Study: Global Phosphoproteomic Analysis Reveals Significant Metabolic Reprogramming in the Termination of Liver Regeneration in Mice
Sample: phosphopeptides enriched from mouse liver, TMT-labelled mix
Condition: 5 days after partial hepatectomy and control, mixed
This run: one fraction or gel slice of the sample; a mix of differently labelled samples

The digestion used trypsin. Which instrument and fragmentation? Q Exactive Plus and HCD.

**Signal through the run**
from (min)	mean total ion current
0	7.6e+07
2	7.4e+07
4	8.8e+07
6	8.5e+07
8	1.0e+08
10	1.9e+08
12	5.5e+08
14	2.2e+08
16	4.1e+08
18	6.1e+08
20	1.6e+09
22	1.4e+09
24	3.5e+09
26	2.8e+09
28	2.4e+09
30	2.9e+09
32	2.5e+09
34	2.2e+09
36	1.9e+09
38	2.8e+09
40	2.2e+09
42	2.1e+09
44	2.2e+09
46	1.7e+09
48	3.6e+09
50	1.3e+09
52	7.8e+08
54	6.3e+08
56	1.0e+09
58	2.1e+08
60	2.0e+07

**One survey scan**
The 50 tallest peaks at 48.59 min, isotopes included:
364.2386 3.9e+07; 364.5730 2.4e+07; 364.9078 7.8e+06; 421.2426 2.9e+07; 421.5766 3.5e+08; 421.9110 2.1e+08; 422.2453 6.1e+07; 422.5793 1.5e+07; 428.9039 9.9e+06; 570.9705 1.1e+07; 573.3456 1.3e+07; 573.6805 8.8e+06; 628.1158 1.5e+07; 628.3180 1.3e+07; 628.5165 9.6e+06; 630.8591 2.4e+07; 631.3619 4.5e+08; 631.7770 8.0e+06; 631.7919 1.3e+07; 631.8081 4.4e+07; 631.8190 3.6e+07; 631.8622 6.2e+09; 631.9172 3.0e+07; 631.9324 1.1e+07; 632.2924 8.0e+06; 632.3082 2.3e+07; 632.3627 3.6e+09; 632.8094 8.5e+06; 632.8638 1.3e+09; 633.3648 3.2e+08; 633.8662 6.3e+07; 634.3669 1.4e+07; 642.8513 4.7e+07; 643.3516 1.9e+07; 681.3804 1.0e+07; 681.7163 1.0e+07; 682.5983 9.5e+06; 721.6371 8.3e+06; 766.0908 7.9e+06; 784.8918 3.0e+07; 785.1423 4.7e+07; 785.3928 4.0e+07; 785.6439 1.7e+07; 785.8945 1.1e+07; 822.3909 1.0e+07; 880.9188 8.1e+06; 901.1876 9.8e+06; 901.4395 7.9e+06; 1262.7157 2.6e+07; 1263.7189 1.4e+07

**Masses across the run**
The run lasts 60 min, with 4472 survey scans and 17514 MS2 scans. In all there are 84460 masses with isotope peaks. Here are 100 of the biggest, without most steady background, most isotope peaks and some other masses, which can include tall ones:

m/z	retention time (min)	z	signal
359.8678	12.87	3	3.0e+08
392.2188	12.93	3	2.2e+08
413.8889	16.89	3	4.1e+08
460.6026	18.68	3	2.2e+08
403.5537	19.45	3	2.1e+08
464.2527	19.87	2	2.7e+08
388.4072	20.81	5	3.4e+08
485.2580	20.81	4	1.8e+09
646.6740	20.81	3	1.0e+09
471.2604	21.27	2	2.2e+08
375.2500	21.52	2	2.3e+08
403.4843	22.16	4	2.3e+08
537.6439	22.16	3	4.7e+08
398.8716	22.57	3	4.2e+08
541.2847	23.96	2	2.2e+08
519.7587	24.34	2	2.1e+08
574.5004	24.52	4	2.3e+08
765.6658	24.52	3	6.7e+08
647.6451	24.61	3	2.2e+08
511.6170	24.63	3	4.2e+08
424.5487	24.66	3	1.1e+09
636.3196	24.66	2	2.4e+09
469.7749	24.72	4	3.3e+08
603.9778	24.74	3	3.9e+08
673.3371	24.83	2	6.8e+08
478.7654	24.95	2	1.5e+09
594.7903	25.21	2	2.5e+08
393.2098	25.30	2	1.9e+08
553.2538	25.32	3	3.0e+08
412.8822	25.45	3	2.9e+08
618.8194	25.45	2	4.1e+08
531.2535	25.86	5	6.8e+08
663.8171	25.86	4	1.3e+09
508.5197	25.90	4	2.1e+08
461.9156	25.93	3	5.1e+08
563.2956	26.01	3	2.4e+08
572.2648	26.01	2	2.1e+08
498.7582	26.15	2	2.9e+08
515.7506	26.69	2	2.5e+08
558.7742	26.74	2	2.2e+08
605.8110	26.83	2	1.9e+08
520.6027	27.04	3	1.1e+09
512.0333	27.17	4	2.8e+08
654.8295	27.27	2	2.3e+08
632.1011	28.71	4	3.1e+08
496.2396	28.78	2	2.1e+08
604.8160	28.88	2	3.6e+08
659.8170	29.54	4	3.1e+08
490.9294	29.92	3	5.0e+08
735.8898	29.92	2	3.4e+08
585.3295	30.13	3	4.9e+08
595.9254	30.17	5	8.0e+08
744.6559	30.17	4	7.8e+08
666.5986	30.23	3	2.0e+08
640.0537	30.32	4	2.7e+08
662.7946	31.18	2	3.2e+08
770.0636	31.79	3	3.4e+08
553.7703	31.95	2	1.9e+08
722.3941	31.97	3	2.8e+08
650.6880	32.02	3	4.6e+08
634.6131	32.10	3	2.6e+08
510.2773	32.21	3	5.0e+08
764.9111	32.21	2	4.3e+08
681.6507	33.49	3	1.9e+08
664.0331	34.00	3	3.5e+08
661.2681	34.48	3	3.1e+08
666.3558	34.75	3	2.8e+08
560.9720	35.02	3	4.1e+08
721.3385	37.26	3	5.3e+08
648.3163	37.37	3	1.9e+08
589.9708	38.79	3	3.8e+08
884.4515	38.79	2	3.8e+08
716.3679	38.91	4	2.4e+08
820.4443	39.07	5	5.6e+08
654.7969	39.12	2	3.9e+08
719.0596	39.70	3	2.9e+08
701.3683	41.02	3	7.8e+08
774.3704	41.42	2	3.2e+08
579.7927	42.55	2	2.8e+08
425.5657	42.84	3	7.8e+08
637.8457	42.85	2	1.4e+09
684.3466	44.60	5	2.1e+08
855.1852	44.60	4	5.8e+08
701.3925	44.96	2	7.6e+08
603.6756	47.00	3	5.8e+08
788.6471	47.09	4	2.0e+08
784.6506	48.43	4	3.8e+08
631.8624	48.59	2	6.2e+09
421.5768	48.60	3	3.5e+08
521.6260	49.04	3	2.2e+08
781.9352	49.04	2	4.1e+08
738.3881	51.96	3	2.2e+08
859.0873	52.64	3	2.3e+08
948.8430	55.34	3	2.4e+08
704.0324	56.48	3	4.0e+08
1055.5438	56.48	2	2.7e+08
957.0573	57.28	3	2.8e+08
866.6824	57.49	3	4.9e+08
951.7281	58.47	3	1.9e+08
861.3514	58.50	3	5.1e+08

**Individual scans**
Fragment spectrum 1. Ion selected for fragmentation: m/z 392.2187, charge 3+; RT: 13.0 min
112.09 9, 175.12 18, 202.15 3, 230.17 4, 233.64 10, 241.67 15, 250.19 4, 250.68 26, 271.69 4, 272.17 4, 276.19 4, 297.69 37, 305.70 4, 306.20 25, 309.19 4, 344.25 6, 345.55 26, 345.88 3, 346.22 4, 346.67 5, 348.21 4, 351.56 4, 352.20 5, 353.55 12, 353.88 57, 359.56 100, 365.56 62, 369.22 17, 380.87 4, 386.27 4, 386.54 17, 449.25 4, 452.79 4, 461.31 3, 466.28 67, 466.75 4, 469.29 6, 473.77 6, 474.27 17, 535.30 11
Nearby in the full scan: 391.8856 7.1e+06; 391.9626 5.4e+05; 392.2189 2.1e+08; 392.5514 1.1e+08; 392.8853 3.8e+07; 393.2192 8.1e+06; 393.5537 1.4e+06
First choice: [TMT6plex]-RRS[Phospho]PPPR (prob. 0.99)
Protein: Serine/arginine-rich splicing factor 3 (Srsf3, P84104)
Peak assignments: immonium R-NH3 at 112.09, y1 at 175.12, intact tag at 230.17, y4²⁺ at 233.64, b2²⁺ at 271.69, y2 at 272.17, b3-H3PO4²⁺ at 306.20, b3-NH3²⁺ at 346.67, y3-NH3 at 352.20, precursor-H3PO4³⁺ at 359.56, y3 at 369.22, b1 at 386.27, precursor-NH3³⁺ at 386.54, y4-NH3 at 449.25, y4 at 466.28, y5-H3PO4 at 535.30

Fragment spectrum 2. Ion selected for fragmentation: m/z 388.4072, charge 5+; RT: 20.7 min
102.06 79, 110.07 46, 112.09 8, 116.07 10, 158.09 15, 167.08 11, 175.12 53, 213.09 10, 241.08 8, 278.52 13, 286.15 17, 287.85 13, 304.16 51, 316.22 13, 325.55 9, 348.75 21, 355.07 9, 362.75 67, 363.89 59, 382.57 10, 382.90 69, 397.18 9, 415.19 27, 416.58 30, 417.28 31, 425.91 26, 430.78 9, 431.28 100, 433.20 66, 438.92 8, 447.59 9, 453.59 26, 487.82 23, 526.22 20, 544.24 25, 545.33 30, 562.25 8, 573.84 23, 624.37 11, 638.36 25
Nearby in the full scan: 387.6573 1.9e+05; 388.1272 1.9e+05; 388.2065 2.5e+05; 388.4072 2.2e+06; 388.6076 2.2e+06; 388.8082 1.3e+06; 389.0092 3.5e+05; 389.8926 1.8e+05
First choice: [TMT6plex]-K[TMT6plex]HHLDGETEEER (prob. 0.99)
Protein: Glutathione S-transferase Mu 1 (Gstm1, P10649)
Peak assignments: immonium E at 102.06, immonium H at 110.07, immonium R-NH3 at 112.09, y1-NH3 at 158.09, y1 at 175.12, y2-H2O at 286.15, b3³⁺ at 287.85, y2 at 304.16, b4³⁺ at 325.55, b2²⁺ at 362.75, b5³⁺ at 363.89, b6³⁺ at 382.90, y3-H2O at 415.19, b7³⁺ at 425.91, b3²⁺ at 431.28, y3 at 433.20, b4²⁺ at 487.82, y4-H2O at 544.24, b5²⁺ at 545.33, y4 at 562.25, b6²⁺ at 573.84, b7²⁺ at 638.36

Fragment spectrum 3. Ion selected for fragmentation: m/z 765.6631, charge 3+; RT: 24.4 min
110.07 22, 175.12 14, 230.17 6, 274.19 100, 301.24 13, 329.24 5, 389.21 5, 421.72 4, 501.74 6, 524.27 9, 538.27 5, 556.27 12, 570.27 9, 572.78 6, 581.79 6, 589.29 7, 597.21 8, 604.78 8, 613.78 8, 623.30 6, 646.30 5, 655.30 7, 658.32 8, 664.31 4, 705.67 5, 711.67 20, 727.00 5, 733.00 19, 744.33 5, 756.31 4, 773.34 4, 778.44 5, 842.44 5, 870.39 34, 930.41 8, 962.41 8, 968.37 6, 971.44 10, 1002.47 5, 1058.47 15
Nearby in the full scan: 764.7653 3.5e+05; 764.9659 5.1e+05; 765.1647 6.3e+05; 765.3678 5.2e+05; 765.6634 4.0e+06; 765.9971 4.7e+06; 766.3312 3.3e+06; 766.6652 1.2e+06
First choice: [TMT6plex]-VM[Oxidation]HTQC[Carbamidomethyl]HSTPDS[Phospho]AEDVR (prob. 0.99)
Protein: Alpha-2-HS-glycoprotein (Ahsg, P29699)
Peak assignments: immonium H at 110.07, y1 at 175.12, intact tag at 230.17, y2 at 274.19, a1 at 301.24, b1 at 329.24, y3 at 389.21, b5²⁺ at 421.72, b6²⁺ at 501.74, b7²⁺ at 570.27, y5 at 589.29, b8-H2O²⁺ at 604.78, b8²⁺ at 613.78, b9-H2O²⁺ at 655.30, y6-H3PO4 at 658.32, b9²⁺ at 664.31, precursor-H3PO4³⁺ at 733.00, precursor-CH4SO³⁺ at 744.33, y7-H3PO4 at 773.34, b5-CH4SO at 778.44, b5 at 842.44, y8-H3PO4 at 870.39, b15-H3PO4²⁺ at 962.41, y8 at 968.37, y9-H3PO4 at 971.44, b6 at 1002.47, y10-H3PO4 at 1058.47

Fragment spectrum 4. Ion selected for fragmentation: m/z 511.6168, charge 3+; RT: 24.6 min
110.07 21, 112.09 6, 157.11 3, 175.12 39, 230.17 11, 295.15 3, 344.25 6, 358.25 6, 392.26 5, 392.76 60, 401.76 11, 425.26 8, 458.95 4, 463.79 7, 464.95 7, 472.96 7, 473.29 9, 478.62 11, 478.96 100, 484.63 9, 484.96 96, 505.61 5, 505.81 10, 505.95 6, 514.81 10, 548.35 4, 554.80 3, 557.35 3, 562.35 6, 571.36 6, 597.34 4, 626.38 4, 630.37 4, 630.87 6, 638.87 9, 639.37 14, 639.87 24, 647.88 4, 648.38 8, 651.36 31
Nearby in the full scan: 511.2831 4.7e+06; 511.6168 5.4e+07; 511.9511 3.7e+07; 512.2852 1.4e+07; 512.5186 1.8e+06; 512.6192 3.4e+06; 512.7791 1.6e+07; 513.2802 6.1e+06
First choice: [TMT6plex]-QK[TMT6plex]S[Phospho]PEIHR (prob. 0.99)
Protein: Bcl-2-associated transcription factor 1 (Bclaf1, Q8K019)
Peak assignments: immonium H at 110.07, immonium R-NH3 at 112.09, y1-H2O at 157.11, y1 at 175.12, intact tag at 230.17, y2-NH3 at 295.15, b2²⁺ at 358.25, b3-H3PO4²⁺ at 392.76, y3 at 425.26, precursor-H3PO4³⁺ at 478.96, precursor-H2O³⁺ at 505.61, b5-H3PO4²⁺ at 505.81, precursor-NH3³⁺ at 505.95, b5²⁺ at 554.80, b6-H3PO4²⁺ at 562.35, b7-H3PO4²⁺ at 630.87, y5 at 651.36

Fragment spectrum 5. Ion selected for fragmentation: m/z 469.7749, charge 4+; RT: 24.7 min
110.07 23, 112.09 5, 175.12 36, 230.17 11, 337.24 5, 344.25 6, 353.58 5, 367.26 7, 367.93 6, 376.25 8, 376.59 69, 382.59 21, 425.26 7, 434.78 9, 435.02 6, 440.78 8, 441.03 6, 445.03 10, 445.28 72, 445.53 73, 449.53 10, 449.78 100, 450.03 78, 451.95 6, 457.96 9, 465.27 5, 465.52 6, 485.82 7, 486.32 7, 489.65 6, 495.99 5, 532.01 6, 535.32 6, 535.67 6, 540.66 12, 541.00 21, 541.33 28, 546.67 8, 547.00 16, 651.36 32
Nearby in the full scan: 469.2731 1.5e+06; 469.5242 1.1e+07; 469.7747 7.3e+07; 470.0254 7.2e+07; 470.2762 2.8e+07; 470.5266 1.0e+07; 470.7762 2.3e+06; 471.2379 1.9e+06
First choice: [TMT6plex]-NK[TMT6plex]K[TMT6plex]S[Phospho]PEIHR (prob. 0.95)
Protein: Thyroid hormone receptor-associated protein 3 (Thrap3, Q569Z6)
Peak assignments: immonium H at 110.07, immonium R-NH3 at 112.09, y1 at 175.12, intact tag at 230.17, b3³⁺ at 353.58, y3 at 425.26, precursor-H3PO4⁴⁺ at 445.28, precursor-H3PO4⁴⁺ M+1 at 445.53, precursor-H2O⁴⁺ at 465.27, precursor-NH3⁴⁺ at 465.52, y5 at 651.36

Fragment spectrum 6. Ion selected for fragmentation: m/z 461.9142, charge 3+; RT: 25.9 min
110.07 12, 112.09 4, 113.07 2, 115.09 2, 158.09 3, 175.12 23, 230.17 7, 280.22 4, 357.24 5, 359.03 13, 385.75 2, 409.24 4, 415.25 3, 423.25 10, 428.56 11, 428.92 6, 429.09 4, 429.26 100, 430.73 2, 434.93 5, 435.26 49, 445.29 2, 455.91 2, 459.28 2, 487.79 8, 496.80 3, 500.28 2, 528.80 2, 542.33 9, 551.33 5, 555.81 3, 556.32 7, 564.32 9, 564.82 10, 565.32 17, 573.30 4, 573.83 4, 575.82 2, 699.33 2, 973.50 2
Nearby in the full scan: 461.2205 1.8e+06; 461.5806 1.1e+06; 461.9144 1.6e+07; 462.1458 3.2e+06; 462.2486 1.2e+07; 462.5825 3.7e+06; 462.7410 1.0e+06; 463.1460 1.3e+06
First choice: [TMT6plex]-K[TMT6plex]GS[Phospho]GFGHR (prob. 0.99)
Protein: Gap junction beta-1 protein (Gjb1, P28230)
Peak assignments: immonium H at 110.07, immonium R-NH3 at 112.09, y1-NH3 at 158.09, y1 at 175.12, intact tag at 230.17, b3-H3PO4²⁺ at 357.24, b4-H3PO4²⁺ at 385.75, precursor-H3PO4³⁺ at 429.26, precursor-H2O³⁺ at 455.91, b5-H3PO4²⁺ at 459.28, b6-H3PO4²⁺ at 487.79, b7-H3PO4²⁺ at 556.32, y7-H3PO4 at 699.33

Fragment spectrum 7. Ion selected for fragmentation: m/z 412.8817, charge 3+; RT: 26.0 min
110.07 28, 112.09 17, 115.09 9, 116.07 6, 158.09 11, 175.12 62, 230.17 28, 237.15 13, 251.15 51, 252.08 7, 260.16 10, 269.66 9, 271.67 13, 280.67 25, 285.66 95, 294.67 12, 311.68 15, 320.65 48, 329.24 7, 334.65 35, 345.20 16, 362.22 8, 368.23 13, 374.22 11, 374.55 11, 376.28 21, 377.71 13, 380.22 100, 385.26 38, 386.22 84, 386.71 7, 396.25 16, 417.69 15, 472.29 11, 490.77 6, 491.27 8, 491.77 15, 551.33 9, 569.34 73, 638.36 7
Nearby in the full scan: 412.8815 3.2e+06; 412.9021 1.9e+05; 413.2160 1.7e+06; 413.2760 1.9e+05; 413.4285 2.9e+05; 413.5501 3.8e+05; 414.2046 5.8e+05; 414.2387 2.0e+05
First choice: [TMT6plex]-DRS[Phospho]PSPLR (prob. 0.99)
Protein: Calcium-regulated heat stable protein 1 (Carhsp1, Q9CR86)
Peak assignments: immonium R-NH3 at 112.09, y1-NH3 at 158.09, y1 at 175.12, intact tag at 230.17, b2²⁺ at 251.15, b3-H3PO4²⁺ at 285.66, b3²⁺ at 334.65, b1 at 345.20, y3-NH3 at 368.23, b5-H3PO4²⁺ at 377.71, precursor-H3PO4³⁺ at 380.22, y3 at 385.26, b5-H2O²⁺ at 417.69, y4 at 472.29, y5-H2O at 551.33, y5 at 569.34, y6-H3PO4 at 638.36

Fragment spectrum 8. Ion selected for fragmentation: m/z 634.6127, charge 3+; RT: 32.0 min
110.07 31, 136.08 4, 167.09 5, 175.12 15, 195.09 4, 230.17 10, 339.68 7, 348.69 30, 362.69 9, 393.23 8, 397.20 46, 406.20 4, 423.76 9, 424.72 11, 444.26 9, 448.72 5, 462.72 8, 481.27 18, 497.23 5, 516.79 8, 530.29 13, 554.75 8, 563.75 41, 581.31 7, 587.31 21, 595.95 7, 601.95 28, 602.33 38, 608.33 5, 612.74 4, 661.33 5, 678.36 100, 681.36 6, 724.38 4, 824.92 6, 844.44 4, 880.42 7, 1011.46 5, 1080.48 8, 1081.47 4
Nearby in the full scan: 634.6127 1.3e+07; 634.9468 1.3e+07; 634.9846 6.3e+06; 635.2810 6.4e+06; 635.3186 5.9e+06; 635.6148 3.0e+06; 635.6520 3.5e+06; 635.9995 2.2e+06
First choice: [TMT6plex]-YHGHS[Phospho]MSDPGVSYR (prob. 0.90); [TMT6plex]-YHGHSMS[Phospho]DPGVSYR (prob. 0.05)
Protein: Pyruvate dehydrogenase E1 component subunit alpha, somatic form, mitochondrial (Pdha1, P35486)
Peak assignments for the first candidate: immonium H at 110.07, immonium Y at 136.08, internal HG-CO at 167.09, y1 at 175.12, internal HG at 195.09, intact tag at 230.17, y6²⁺ at 339.68, b4²⁺ at 362.69, b1 at 393.23, y7²⁺ at 397.20, b6-H3PO4²⁺ at 462.72, y9-H2O²⁺ at 497.23, b2 at 530.29, b8-H3PO4²⁺ at 563.75, y5 at 581.31, b3 at 587.31, precursor-H3PO4³⁺ at 601.95, b8²⁺ at 612.74, y6-NH3 at 661.33, y6 at 678.36, b4 at 724.38, y8 at 880.42, y9 at 1011.46, y10-H3PO4 at 1080.48

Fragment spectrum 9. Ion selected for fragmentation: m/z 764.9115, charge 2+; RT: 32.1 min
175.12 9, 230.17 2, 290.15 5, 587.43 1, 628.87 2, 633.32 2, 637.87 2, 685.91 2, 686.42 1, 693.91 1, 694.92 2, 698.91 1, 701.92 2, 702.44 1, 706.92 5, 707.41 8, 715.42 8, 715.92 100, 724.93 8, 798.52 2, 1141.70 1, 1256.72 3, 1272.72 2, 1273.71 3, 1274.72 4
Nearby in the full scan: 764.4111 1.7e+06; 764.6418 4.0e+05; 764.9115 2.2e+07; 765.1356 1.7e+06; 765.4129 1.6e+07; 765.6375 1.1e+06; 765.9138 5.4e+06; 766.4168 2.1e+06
First choice: [TMT6plex]-K[TMT6plex]AAS[Phospho]LTEDR (prob. 0.98)
Protein: Eukaryotic translation initiation factor 4 gamma 1 (Eif4g1, Q6NZJ6)
Peak assignments: y1 at 175.12, intact tag at 230.17, y2 at 290.15, b1 at 587.43, b8-H3PO4²⁺ at 628.87, y5 at 633.32, precursor-H3PO4²⁺ at 715.92, b4-H3PO4 at 798.52, b7-H3PO4 at 1141.70, b8-H3PO4 at 1256.72

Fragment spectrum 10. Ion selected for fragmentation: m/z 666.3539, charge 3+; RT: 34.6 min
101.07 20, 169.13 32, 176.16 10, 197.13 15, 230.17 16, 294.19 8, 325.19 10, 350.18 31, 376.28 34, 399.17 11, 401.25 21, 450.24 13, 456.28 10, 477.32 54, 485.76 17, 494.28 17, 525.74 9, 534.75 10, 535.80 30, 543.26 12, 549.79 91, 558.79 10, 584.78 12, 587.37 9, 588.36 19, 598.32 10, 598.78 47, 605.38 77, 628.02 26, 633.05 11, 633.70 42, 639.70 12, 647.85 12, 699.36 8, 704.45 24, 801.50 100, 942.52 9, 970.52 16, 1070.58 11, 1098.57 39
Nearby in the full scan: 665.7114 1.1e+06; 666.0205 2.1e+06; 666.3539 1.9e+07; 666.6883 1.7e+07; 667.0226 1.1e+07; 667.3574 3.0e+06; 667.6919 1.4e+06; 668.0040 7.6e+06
First choice: [TMT6plex]-S[Phospho]REDLSAQPVQTK[TMT6plex] (prob. 0.98)
Protein: Tight junction protein 1 (Tjp1, P39447)
Peak assignments: immonium Q at 101.07, internal PV-CO at 169.13, internal PV at 197.13, intact tag at 230.17, y3-H2O²⁺ at 294.19, internal QPV at 325.19, b4-H3PO4²⁺ at 350.18, y1 at 376.28, b4²⁺ at 399.17, y5²⁺ at 401.25, b6-H3PO4²⁺ at 450.24, y6-H2O²⁺ at 456.28, y2 at 477.32, b7-H3PO4²⁺ at 485.76, b7-H2O²⁺ at 525.74, b7²⁺ at 534.75, b8-H3PO4²⁺ at 549.79, y3-H2O at 587.37, y3-NH3 at 588.36, b9-H3PO4²⁺ at 598.32, b8²⁺ at 598.78, y3 at 605.38, precursor-H3PO4³⁺ at 633.70, b10-H3PO4²⁺ at 647.85, b4-H3PO4 at 699.36, y4 at 704.45, y5 at 801.50, b7-H3PO4 at 970.52, b8-H3PO4 at 1098.57

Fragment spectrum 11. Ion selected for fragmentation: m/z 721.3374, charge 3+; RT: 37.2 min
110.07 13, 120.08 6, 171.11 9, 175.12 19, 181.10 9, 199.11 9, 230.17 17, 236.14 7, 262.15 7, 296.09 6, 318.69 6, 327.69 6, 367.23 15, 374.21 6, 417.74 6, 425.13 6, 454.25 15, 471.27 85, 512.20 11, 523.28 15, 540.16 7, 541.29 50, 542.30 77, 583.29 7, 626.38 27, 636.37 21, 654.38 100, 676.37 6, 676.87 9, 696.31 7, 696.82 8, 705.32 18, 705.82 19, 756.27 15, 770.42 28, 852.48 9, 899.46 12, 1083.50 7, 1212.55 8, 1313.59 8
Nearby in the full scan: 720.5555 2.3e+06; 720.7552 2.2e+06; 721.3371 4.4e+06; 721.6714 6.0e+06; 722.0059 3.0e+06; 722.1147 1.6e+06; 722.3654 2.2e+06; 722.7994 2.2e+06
First choice: [TMT6plex]-HSSLPTES[Phospho]DEDIAPAQR (prob. 0.95)
Protein: AP-3 complex subunit delta-1 (Ap3d1, O54774)
Peak assignments: immonium H at 110.07, internal PT-CO at 171.11, y1 at 175.12, internal PT-H2O at 181.10, internal PT at 199.11, intact tag at 230.17, y4²⁺ at 236.14, b3-H2O²⁺ at 262.15, b4-H2O²⁺ at 318.69, b4²⁺ at 327.69, b1 at 367.23, y3 at 374.21, b6-H2O²⁺ at 417.74, y4 at 471.27, b3-H2O at 523.28, b3 at 541.29, y5 at 542.30, b9-H3PO4²⁺ at 583.29, a4 at 626.38, b4-H2O at 636.37, b4 at 654.38, b11-H3PO4²⁺ at 705.32, y13-H3PO4²⁺ at 705.82, y7 at 770.42, b6 at 852.48, y8 at 899.46, y10-H3PO4 at 1083.50, y11-H3PO4 at 1212.55, y12-H3PO4 at 1313.59

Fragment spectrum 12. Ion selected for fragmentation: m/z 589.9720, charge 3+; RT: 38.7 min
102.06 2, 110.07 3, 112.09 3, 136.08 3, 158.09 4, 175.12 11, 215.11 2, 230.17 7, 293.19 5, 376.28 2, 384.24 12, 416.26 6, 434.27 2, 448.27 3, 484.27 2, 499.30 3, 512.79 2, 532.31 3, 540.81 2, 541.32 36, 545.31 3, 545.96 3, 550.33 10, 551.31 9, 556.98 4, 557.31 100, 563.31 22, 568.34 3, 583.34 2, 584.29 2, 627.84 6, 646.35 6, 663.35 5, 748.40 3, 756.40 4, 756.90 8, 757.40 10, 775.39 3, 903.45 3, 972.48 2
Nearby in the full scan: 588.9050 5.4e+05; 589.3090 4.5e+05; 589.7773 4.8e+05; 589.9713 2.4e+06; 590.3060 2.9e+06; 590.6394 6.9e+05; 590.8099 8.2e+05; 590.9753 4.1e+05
First choice: [TMT6plex]-AQRLS[Phospho]QETEALGR (prob. 0.99)
Protein: Nucleobindin-1 (Nucb1, Q02819)
Peak assignments: immonium E at 102.06, y1-NH3 at 158.09, y1 at 175.12, y2-NH3 at 215.11, intact tag at 230.17, b3²⁺ at 293.19, b5-H3PO4²⁺ at 384.24, y4 at 416.26, b6-H3PO4²⁺ at 448.27, b7-H3PO4²⁺ at 512.79, y5 at 545.31, precursor-H3PO4³⁺ at 557.31, b8-H3PO4²⁺ at 563.31, b3-NH3 at 568.34, precursor-NH3³⁺ at 584.29, b9-H3PO4²⁺ at 627.84, y6 at 646.35, b10-H3PO4²⁺ at 663.35, b12-H3PO4²⁺ at 748.40, y7 at 775.39, y8 at 903.45, y9-H3PO4 at 972.48

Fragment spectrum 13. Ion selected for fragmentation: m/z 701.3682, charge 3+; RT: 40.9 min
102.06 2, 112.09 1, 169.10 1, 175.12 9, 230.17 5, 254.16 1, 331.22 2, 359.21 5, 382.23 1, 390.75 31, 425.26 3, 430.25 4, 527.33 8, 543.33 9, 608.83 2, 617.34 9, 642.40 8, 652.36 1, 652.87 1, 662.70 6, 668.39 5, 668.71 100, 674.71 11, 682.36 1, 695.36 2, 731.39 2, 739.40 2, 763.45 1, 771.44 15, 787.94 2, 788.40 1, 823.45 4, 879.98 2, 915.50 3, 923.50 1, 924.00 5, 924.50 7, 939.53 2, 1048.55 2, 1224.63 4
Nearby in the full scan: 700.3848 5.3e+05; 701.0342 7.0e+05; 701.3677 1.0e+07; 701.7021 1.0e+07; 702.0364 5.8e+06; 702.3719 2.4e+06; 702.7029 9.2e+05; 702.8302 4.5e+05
First choice: [TMT6plex]-EALVEPASES[Phospho]PRPALAR (prob. 0.98)
Protein: Na(+)/H(+) exchange regulatory cofactor NHE-RF1 (Nherf1, P70441)
Peak assignments: immonium E at 102.06, immonium R-NH3 at 112.09, internal PA at 169.10, y1 at 175.12, intact tag at 230.17, internal PR at 254.16, a1 at 331.22, b1 at 359.21, y7-NH3²⁺ at 382.23, y7²⁺ at 390.75, y8-H3PO4²⁺ at 425.26, b2 at 430.25, y5 at 527.33, b3 at 543.33, y12-H3PO4²⁺ at 617.34, b4 at 642.40, precursor-H3PO4³⁺ at 668.71, precursor-H2O³⁺ at 695.36, y14-H3PO4²⁺ at 731.39, b12-H3PO4²⁺ at 739.40, y7-NH3 at 763.45, b5 at 771.44, b15-H3PO4²⁺ at 879.98, b16-H3PO4²⁺ at 915.50, b7 at 939.53, b10-H3PO4 at 1224.63

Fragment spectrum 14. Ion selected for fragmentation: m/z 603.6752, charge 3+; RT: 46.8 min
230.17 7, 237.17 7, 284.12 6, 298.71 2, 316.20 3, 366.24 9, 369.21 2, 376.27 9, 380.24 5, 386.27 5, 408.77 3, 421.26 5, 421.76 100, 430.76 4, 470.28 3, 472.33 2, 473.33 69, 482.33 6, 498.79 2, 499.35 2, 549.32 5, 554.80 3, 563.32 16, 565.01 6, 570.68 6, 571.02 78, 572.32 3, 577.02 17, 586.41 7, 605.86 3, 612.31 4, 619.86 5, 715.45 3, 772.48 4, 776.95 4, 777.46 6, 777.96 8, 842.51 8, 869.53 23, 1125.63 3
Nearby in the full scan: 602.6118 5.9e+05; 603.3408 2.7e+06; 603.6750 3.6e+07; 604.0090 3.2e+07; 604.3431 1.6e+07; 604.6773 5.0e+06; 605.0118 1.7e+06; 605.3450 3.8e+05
First choice: [TMT6plex]-RIPYT[Phospho]PGEIPK[TMT6plex] (prob. 0.99)
Protein: UDP-glucose 6-dehydrogenase (Ugdh, O70475)
Peak assignments: intact tag at 230.17, y2²⁺ at 237.17, internal PGE at 284.12, b3²⁺ at 298.71, y1 at 376.27, b4²⁺ at 380.24, b1 at 386.27, b5-H3PO4²⁺ at 421.76, b6-H3PO4²⁺ at 470.28, y2 at 473.33, b2-NH3 at 482.33, b7-H3PO4²⁺ at 498.79, b2 at 499.35, b8-H3PO4²⁺ at 563.32, precursor-H3PO4³⁺ at 571.02, y3 at 586.41, b8²⁺ at 612.31, b9-H3PO4²⁺ at 619.86, y4 at 715.45, y5 at 772.48, b5-H3PO4 at 842.51, y6 at 869.53, b8-H3PO4 at 1125.63

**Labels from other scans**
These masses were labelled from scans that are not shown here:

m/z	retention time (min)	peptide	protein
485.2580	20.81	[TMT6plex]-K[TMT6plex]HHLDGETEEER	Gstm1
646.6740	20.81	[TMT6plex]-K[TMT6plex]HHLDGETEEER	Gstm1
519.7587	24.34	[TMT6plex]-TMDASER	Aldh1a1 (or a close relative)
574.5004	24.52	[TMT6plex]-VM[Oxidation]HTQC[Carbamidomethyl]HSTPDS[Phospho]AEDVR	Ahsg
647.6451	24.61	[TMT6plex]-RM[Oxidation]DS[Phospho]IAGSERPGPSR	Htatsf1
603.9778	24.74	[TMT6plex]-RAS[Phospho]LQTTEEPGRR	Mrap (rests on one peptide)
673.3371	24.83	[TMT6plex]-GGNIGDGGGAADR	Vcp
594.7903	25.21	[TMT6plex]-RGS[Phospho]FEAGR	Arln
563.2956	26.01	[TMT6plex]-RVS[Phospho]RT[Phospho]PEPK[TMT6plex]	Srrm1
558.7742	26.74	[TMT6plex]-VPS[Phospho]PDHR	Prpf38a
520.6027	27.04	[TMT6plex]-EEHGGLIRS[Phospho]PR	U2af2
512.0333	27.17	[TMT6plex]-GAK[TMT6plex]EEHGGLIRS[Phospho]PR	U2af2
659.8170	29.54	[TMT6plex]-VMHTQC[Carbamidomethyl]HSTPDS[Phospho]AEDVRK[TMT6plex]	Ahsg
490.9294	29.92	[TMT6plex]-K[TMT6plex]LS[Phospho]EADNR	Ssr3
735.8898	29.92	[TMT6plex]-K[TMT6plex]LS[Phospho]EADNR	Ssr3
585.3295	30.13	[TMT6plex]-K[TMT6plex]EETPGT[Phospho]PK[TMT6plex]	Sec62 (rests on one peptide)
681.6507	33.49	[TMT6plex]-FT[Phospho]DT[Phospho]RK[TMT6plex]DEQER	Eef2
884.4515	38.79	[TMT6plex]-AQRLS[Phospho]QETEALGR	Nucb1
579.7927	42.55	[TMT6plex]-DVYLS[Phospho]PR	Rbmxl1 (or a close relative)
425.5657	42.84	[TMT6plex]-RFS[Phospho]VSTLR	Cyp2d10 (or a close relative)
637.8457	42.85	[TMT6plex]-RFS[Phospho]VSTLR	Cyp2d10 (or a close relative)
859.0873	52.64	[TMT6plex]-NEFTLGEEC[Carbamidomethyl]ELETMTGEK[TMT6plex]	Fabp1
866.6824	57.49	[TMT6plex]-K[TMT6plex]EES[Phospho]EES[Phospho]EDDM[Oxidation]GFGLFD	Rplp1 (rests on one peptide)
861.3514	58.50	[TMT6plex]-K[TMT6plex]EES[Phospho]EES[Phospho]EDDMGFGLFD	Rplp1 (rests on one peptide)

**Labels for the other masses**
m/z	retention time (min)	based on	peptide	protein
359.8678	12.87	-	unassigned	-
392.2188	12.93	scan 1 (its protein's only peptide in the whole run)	[TMT6plex]-RRS[Phospho]PPPR	Srsf3 (rests on one peptide)
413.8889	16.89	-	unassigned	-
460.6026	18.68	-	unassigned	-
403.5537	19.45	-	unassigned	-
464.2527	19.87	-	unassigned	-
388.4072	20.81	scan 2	[TMT6plex]-K[TMT6plex]HHLDGETEEER	Gstm1
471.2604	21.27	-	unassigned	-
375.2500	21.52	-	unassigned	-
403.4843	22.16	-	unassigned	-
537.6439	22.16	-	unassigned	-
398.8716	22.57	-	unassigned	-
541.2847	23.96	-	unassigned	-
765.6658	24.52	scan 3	[TMT6plex]-VM[Oxidation]HTQC[Carbamidomethyl]HSTPDS[Phospho]AEDVR	Ahsg
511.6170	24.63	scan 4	[TMT6plex]-QK[TMT6plex]S[Phospho]PEIHR	Bclaf1
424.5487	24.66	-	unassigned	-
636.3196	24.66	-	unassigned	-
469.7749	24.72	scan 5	[TMT6plex]-NK[TMT6plex]K[TMT6plex]S[Phospho]PEIHR	Thrap3
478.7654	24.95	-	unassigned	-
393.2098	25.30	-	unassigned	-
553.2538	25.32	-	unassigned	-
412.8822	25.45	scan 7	[TMT6plex]-DRS[Phospho]PSPLR	Carhsp1
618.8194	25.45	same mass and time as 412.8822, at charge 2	[TMT6plex]-DRS[Phospho]PSPLR	Carhsp1
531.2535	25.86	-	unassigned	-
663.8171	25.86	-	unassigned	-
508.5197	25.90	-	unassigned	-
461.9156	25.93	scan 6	[TMT6plex]-K[TMT6plex]GS[Phospho]GFGHR	Gjb1
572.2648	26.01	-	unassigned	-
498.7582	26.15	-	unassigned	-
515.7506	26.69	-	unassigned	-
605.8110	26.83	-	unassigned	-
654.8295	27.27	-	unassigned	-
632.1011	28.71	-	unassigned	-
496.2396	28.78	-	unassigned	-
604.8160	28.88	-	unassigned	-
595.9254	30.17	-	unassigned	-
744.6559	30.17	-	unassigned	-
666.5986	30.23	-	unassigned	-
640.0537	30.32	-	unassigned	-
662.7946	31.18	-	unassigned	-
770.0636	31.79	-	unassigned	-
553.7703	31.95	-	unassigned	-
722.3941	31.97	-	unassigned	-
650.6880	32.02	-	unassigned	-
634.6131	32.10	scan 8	[TMT6plex]-YHGHS[Phospho]MSDPGVSYR (site uncertain)	Pdha1
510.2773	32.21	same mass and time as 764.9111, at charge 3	[TMT6plex]-K[TMT6plex]AAS[Phospho]LTEDR	Eif4g1
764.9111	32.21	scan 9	[TMT6plex]-K[TMT6plex]AAS[Phospho]LTEDR	Eif4g1
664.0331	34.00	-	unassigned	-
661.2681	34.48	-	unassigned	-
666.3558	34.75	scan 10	[TMT6plex]-S[Phospho]REDLSAQPVQTK[TMT6plex]	Tjp1
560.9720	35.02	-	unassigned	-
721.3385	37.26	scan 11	[TMT6plex]-HSSLPTES[Phospho]DEDIAPAQR	Ap3d1
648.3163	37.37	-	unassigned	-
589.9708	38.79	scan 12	[TMT6plex]-AQRLS[Phospho]QETEALGR	Nucb1
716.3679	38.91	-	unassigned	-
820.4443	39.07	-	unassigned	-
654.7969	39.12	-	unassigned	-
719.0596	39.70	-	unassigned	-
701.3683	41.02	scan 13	[TMT6plex]-EALVEPASES[Phospho]PRPALAR	Nherf1
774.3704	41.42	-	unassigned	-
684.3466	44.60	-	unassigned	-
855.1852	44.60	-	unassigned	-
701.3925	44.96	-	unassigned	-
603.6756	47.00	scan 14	[TMT6plex]-RIPYT[Phospho]PGEIPK[TMT6plex]	Ugdh
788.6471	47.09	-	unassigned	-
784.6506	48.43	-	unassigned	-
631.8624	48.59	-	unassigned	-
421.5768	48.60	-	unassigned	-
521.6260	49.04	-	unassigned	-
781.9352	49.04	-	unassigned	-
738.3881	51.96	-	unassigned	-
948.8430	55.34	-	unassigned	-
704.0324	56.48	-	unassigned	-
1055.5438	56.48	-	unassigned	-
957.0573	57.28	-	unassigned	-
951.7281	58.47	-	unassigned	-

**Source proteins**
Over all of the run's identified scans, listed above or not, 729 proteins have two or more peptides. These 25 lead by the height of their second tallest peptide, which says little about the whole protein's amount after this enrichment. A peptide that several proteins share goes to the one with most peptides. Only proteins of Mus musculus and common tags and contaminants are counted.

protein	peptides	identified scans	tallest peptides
Alpha-2-HS-glycoprotein (Ahsg, P29699)	8	43	6.7e+08 3.1e+08 1.2e+07
Splicing factor U2AF 65 kDa subunit (U2af2, P26369)	2	19	1.1e+09 2.8e+08
Thyroid hormone receptor-associated protein 3 (Thrap3, Q569Z6)	14	29	3.3e+08 1.9e+08 1.6e+07
Serine/arginine repetitive matrix protein 1 (Srrm1, Q52KI8)	46	169	2.4e+08 1.8e+08 1.7e+08
Glutathione S-transferase Mu 1 (Gstm1, P10649)	9	33	1.8e+09 1.7e+08 5.0e+07
NSFL1 cofactor p47 (Nsfl1c, Q9CZ44)	5	15	1.2e+08 1.1e+08 2.4e+07
Fatty acid-binding protein, liver (Fabp1, P12710)	3	15	2.3e+08 9.4e+07 1.2e+07
Tight junction protein 1 (Tjp1, P39447)	6	14	2.8e+08 8.4e+07 5.9e+05
Alcohol dehydrogenase 1 (Adh1, P00329)	4	11	9.9e+07 7.9e+07 1.4e+07
Translocon-associated protein subunit gamma (Ssr3, Q9DCF9)	3	7	5.0e+08 7.2e+07 1.1e+06
17S U2 SnRNP complex component HTATSF1 (Htatsf1, Q8BGC0)	3	11	2.2e+08 7.0e+07 0
RNA binding motif protein, X-linked-like-1 (Rbmxl1, Q91VM5)	7	23	2.8e+08 6.7e+07 7.7e+06
Glutamate dehydrogenase 1, mitochondrial (Glud1, P26443)	9	18	8.2e+07 6.7e+07 2.1e+07
Carbamoyl-phosphate synthase [ammonia], mitochondrial (Cps1, Q8C196)	26	37	1.0e+08 5.3e+07 4.9e+07
Solute carrier organic anion transporter family member 1B2 (Slco1b2, Q9JJL3)	3	10	5.0e+07 4.7e+07 0
Electrogenic sodium bicarbonate cotransporter 1 (Slc4a4, O88343)	2	3	4.6e+07 4.5e+07
Superoxide dismutase [Cu-Zn] (Sod1, P08228)	4	13	1.8e+08 4.2e+07 1.3e+07
Protein disulfide-isomerase (P4hb, P09103)	6	9	6.5e+07 4.2e+07 1.4e+07
Serine/arginine repetitive matrix protein 2 (Srrm2, Q8BTI8)	36	68	4.7e+07 4.1e+07 2.8e+07
Keratin, type II cytoskeletal 8 (Krt8, P11679)	15	30	1.5e+08 4.1e+07 3.4e+07
Gap junction beta-1 protein (Gjb1, P28230)	7	11	5.1e+08 4.1e+07 1.6e+07
Elongation factor 2 (Eef2, P58252)	3	14	1.9e+08 4.0e+07 4.8e+06
Protein NDRG2 (Ndrg2, Q9QYG0)	7	49	6.0e+07 3.9e+07 2.3e+07
Transformer-2 protein homolog beta (Tra2b, P62996)	12	58	1.1e+08 3.5e+07 3.2e+07
Fructose-1,6-bisphosphatase 1 (Fbp1, Q9QXD6)	4	11	1.1e+08 3.5e+07 3.6e+06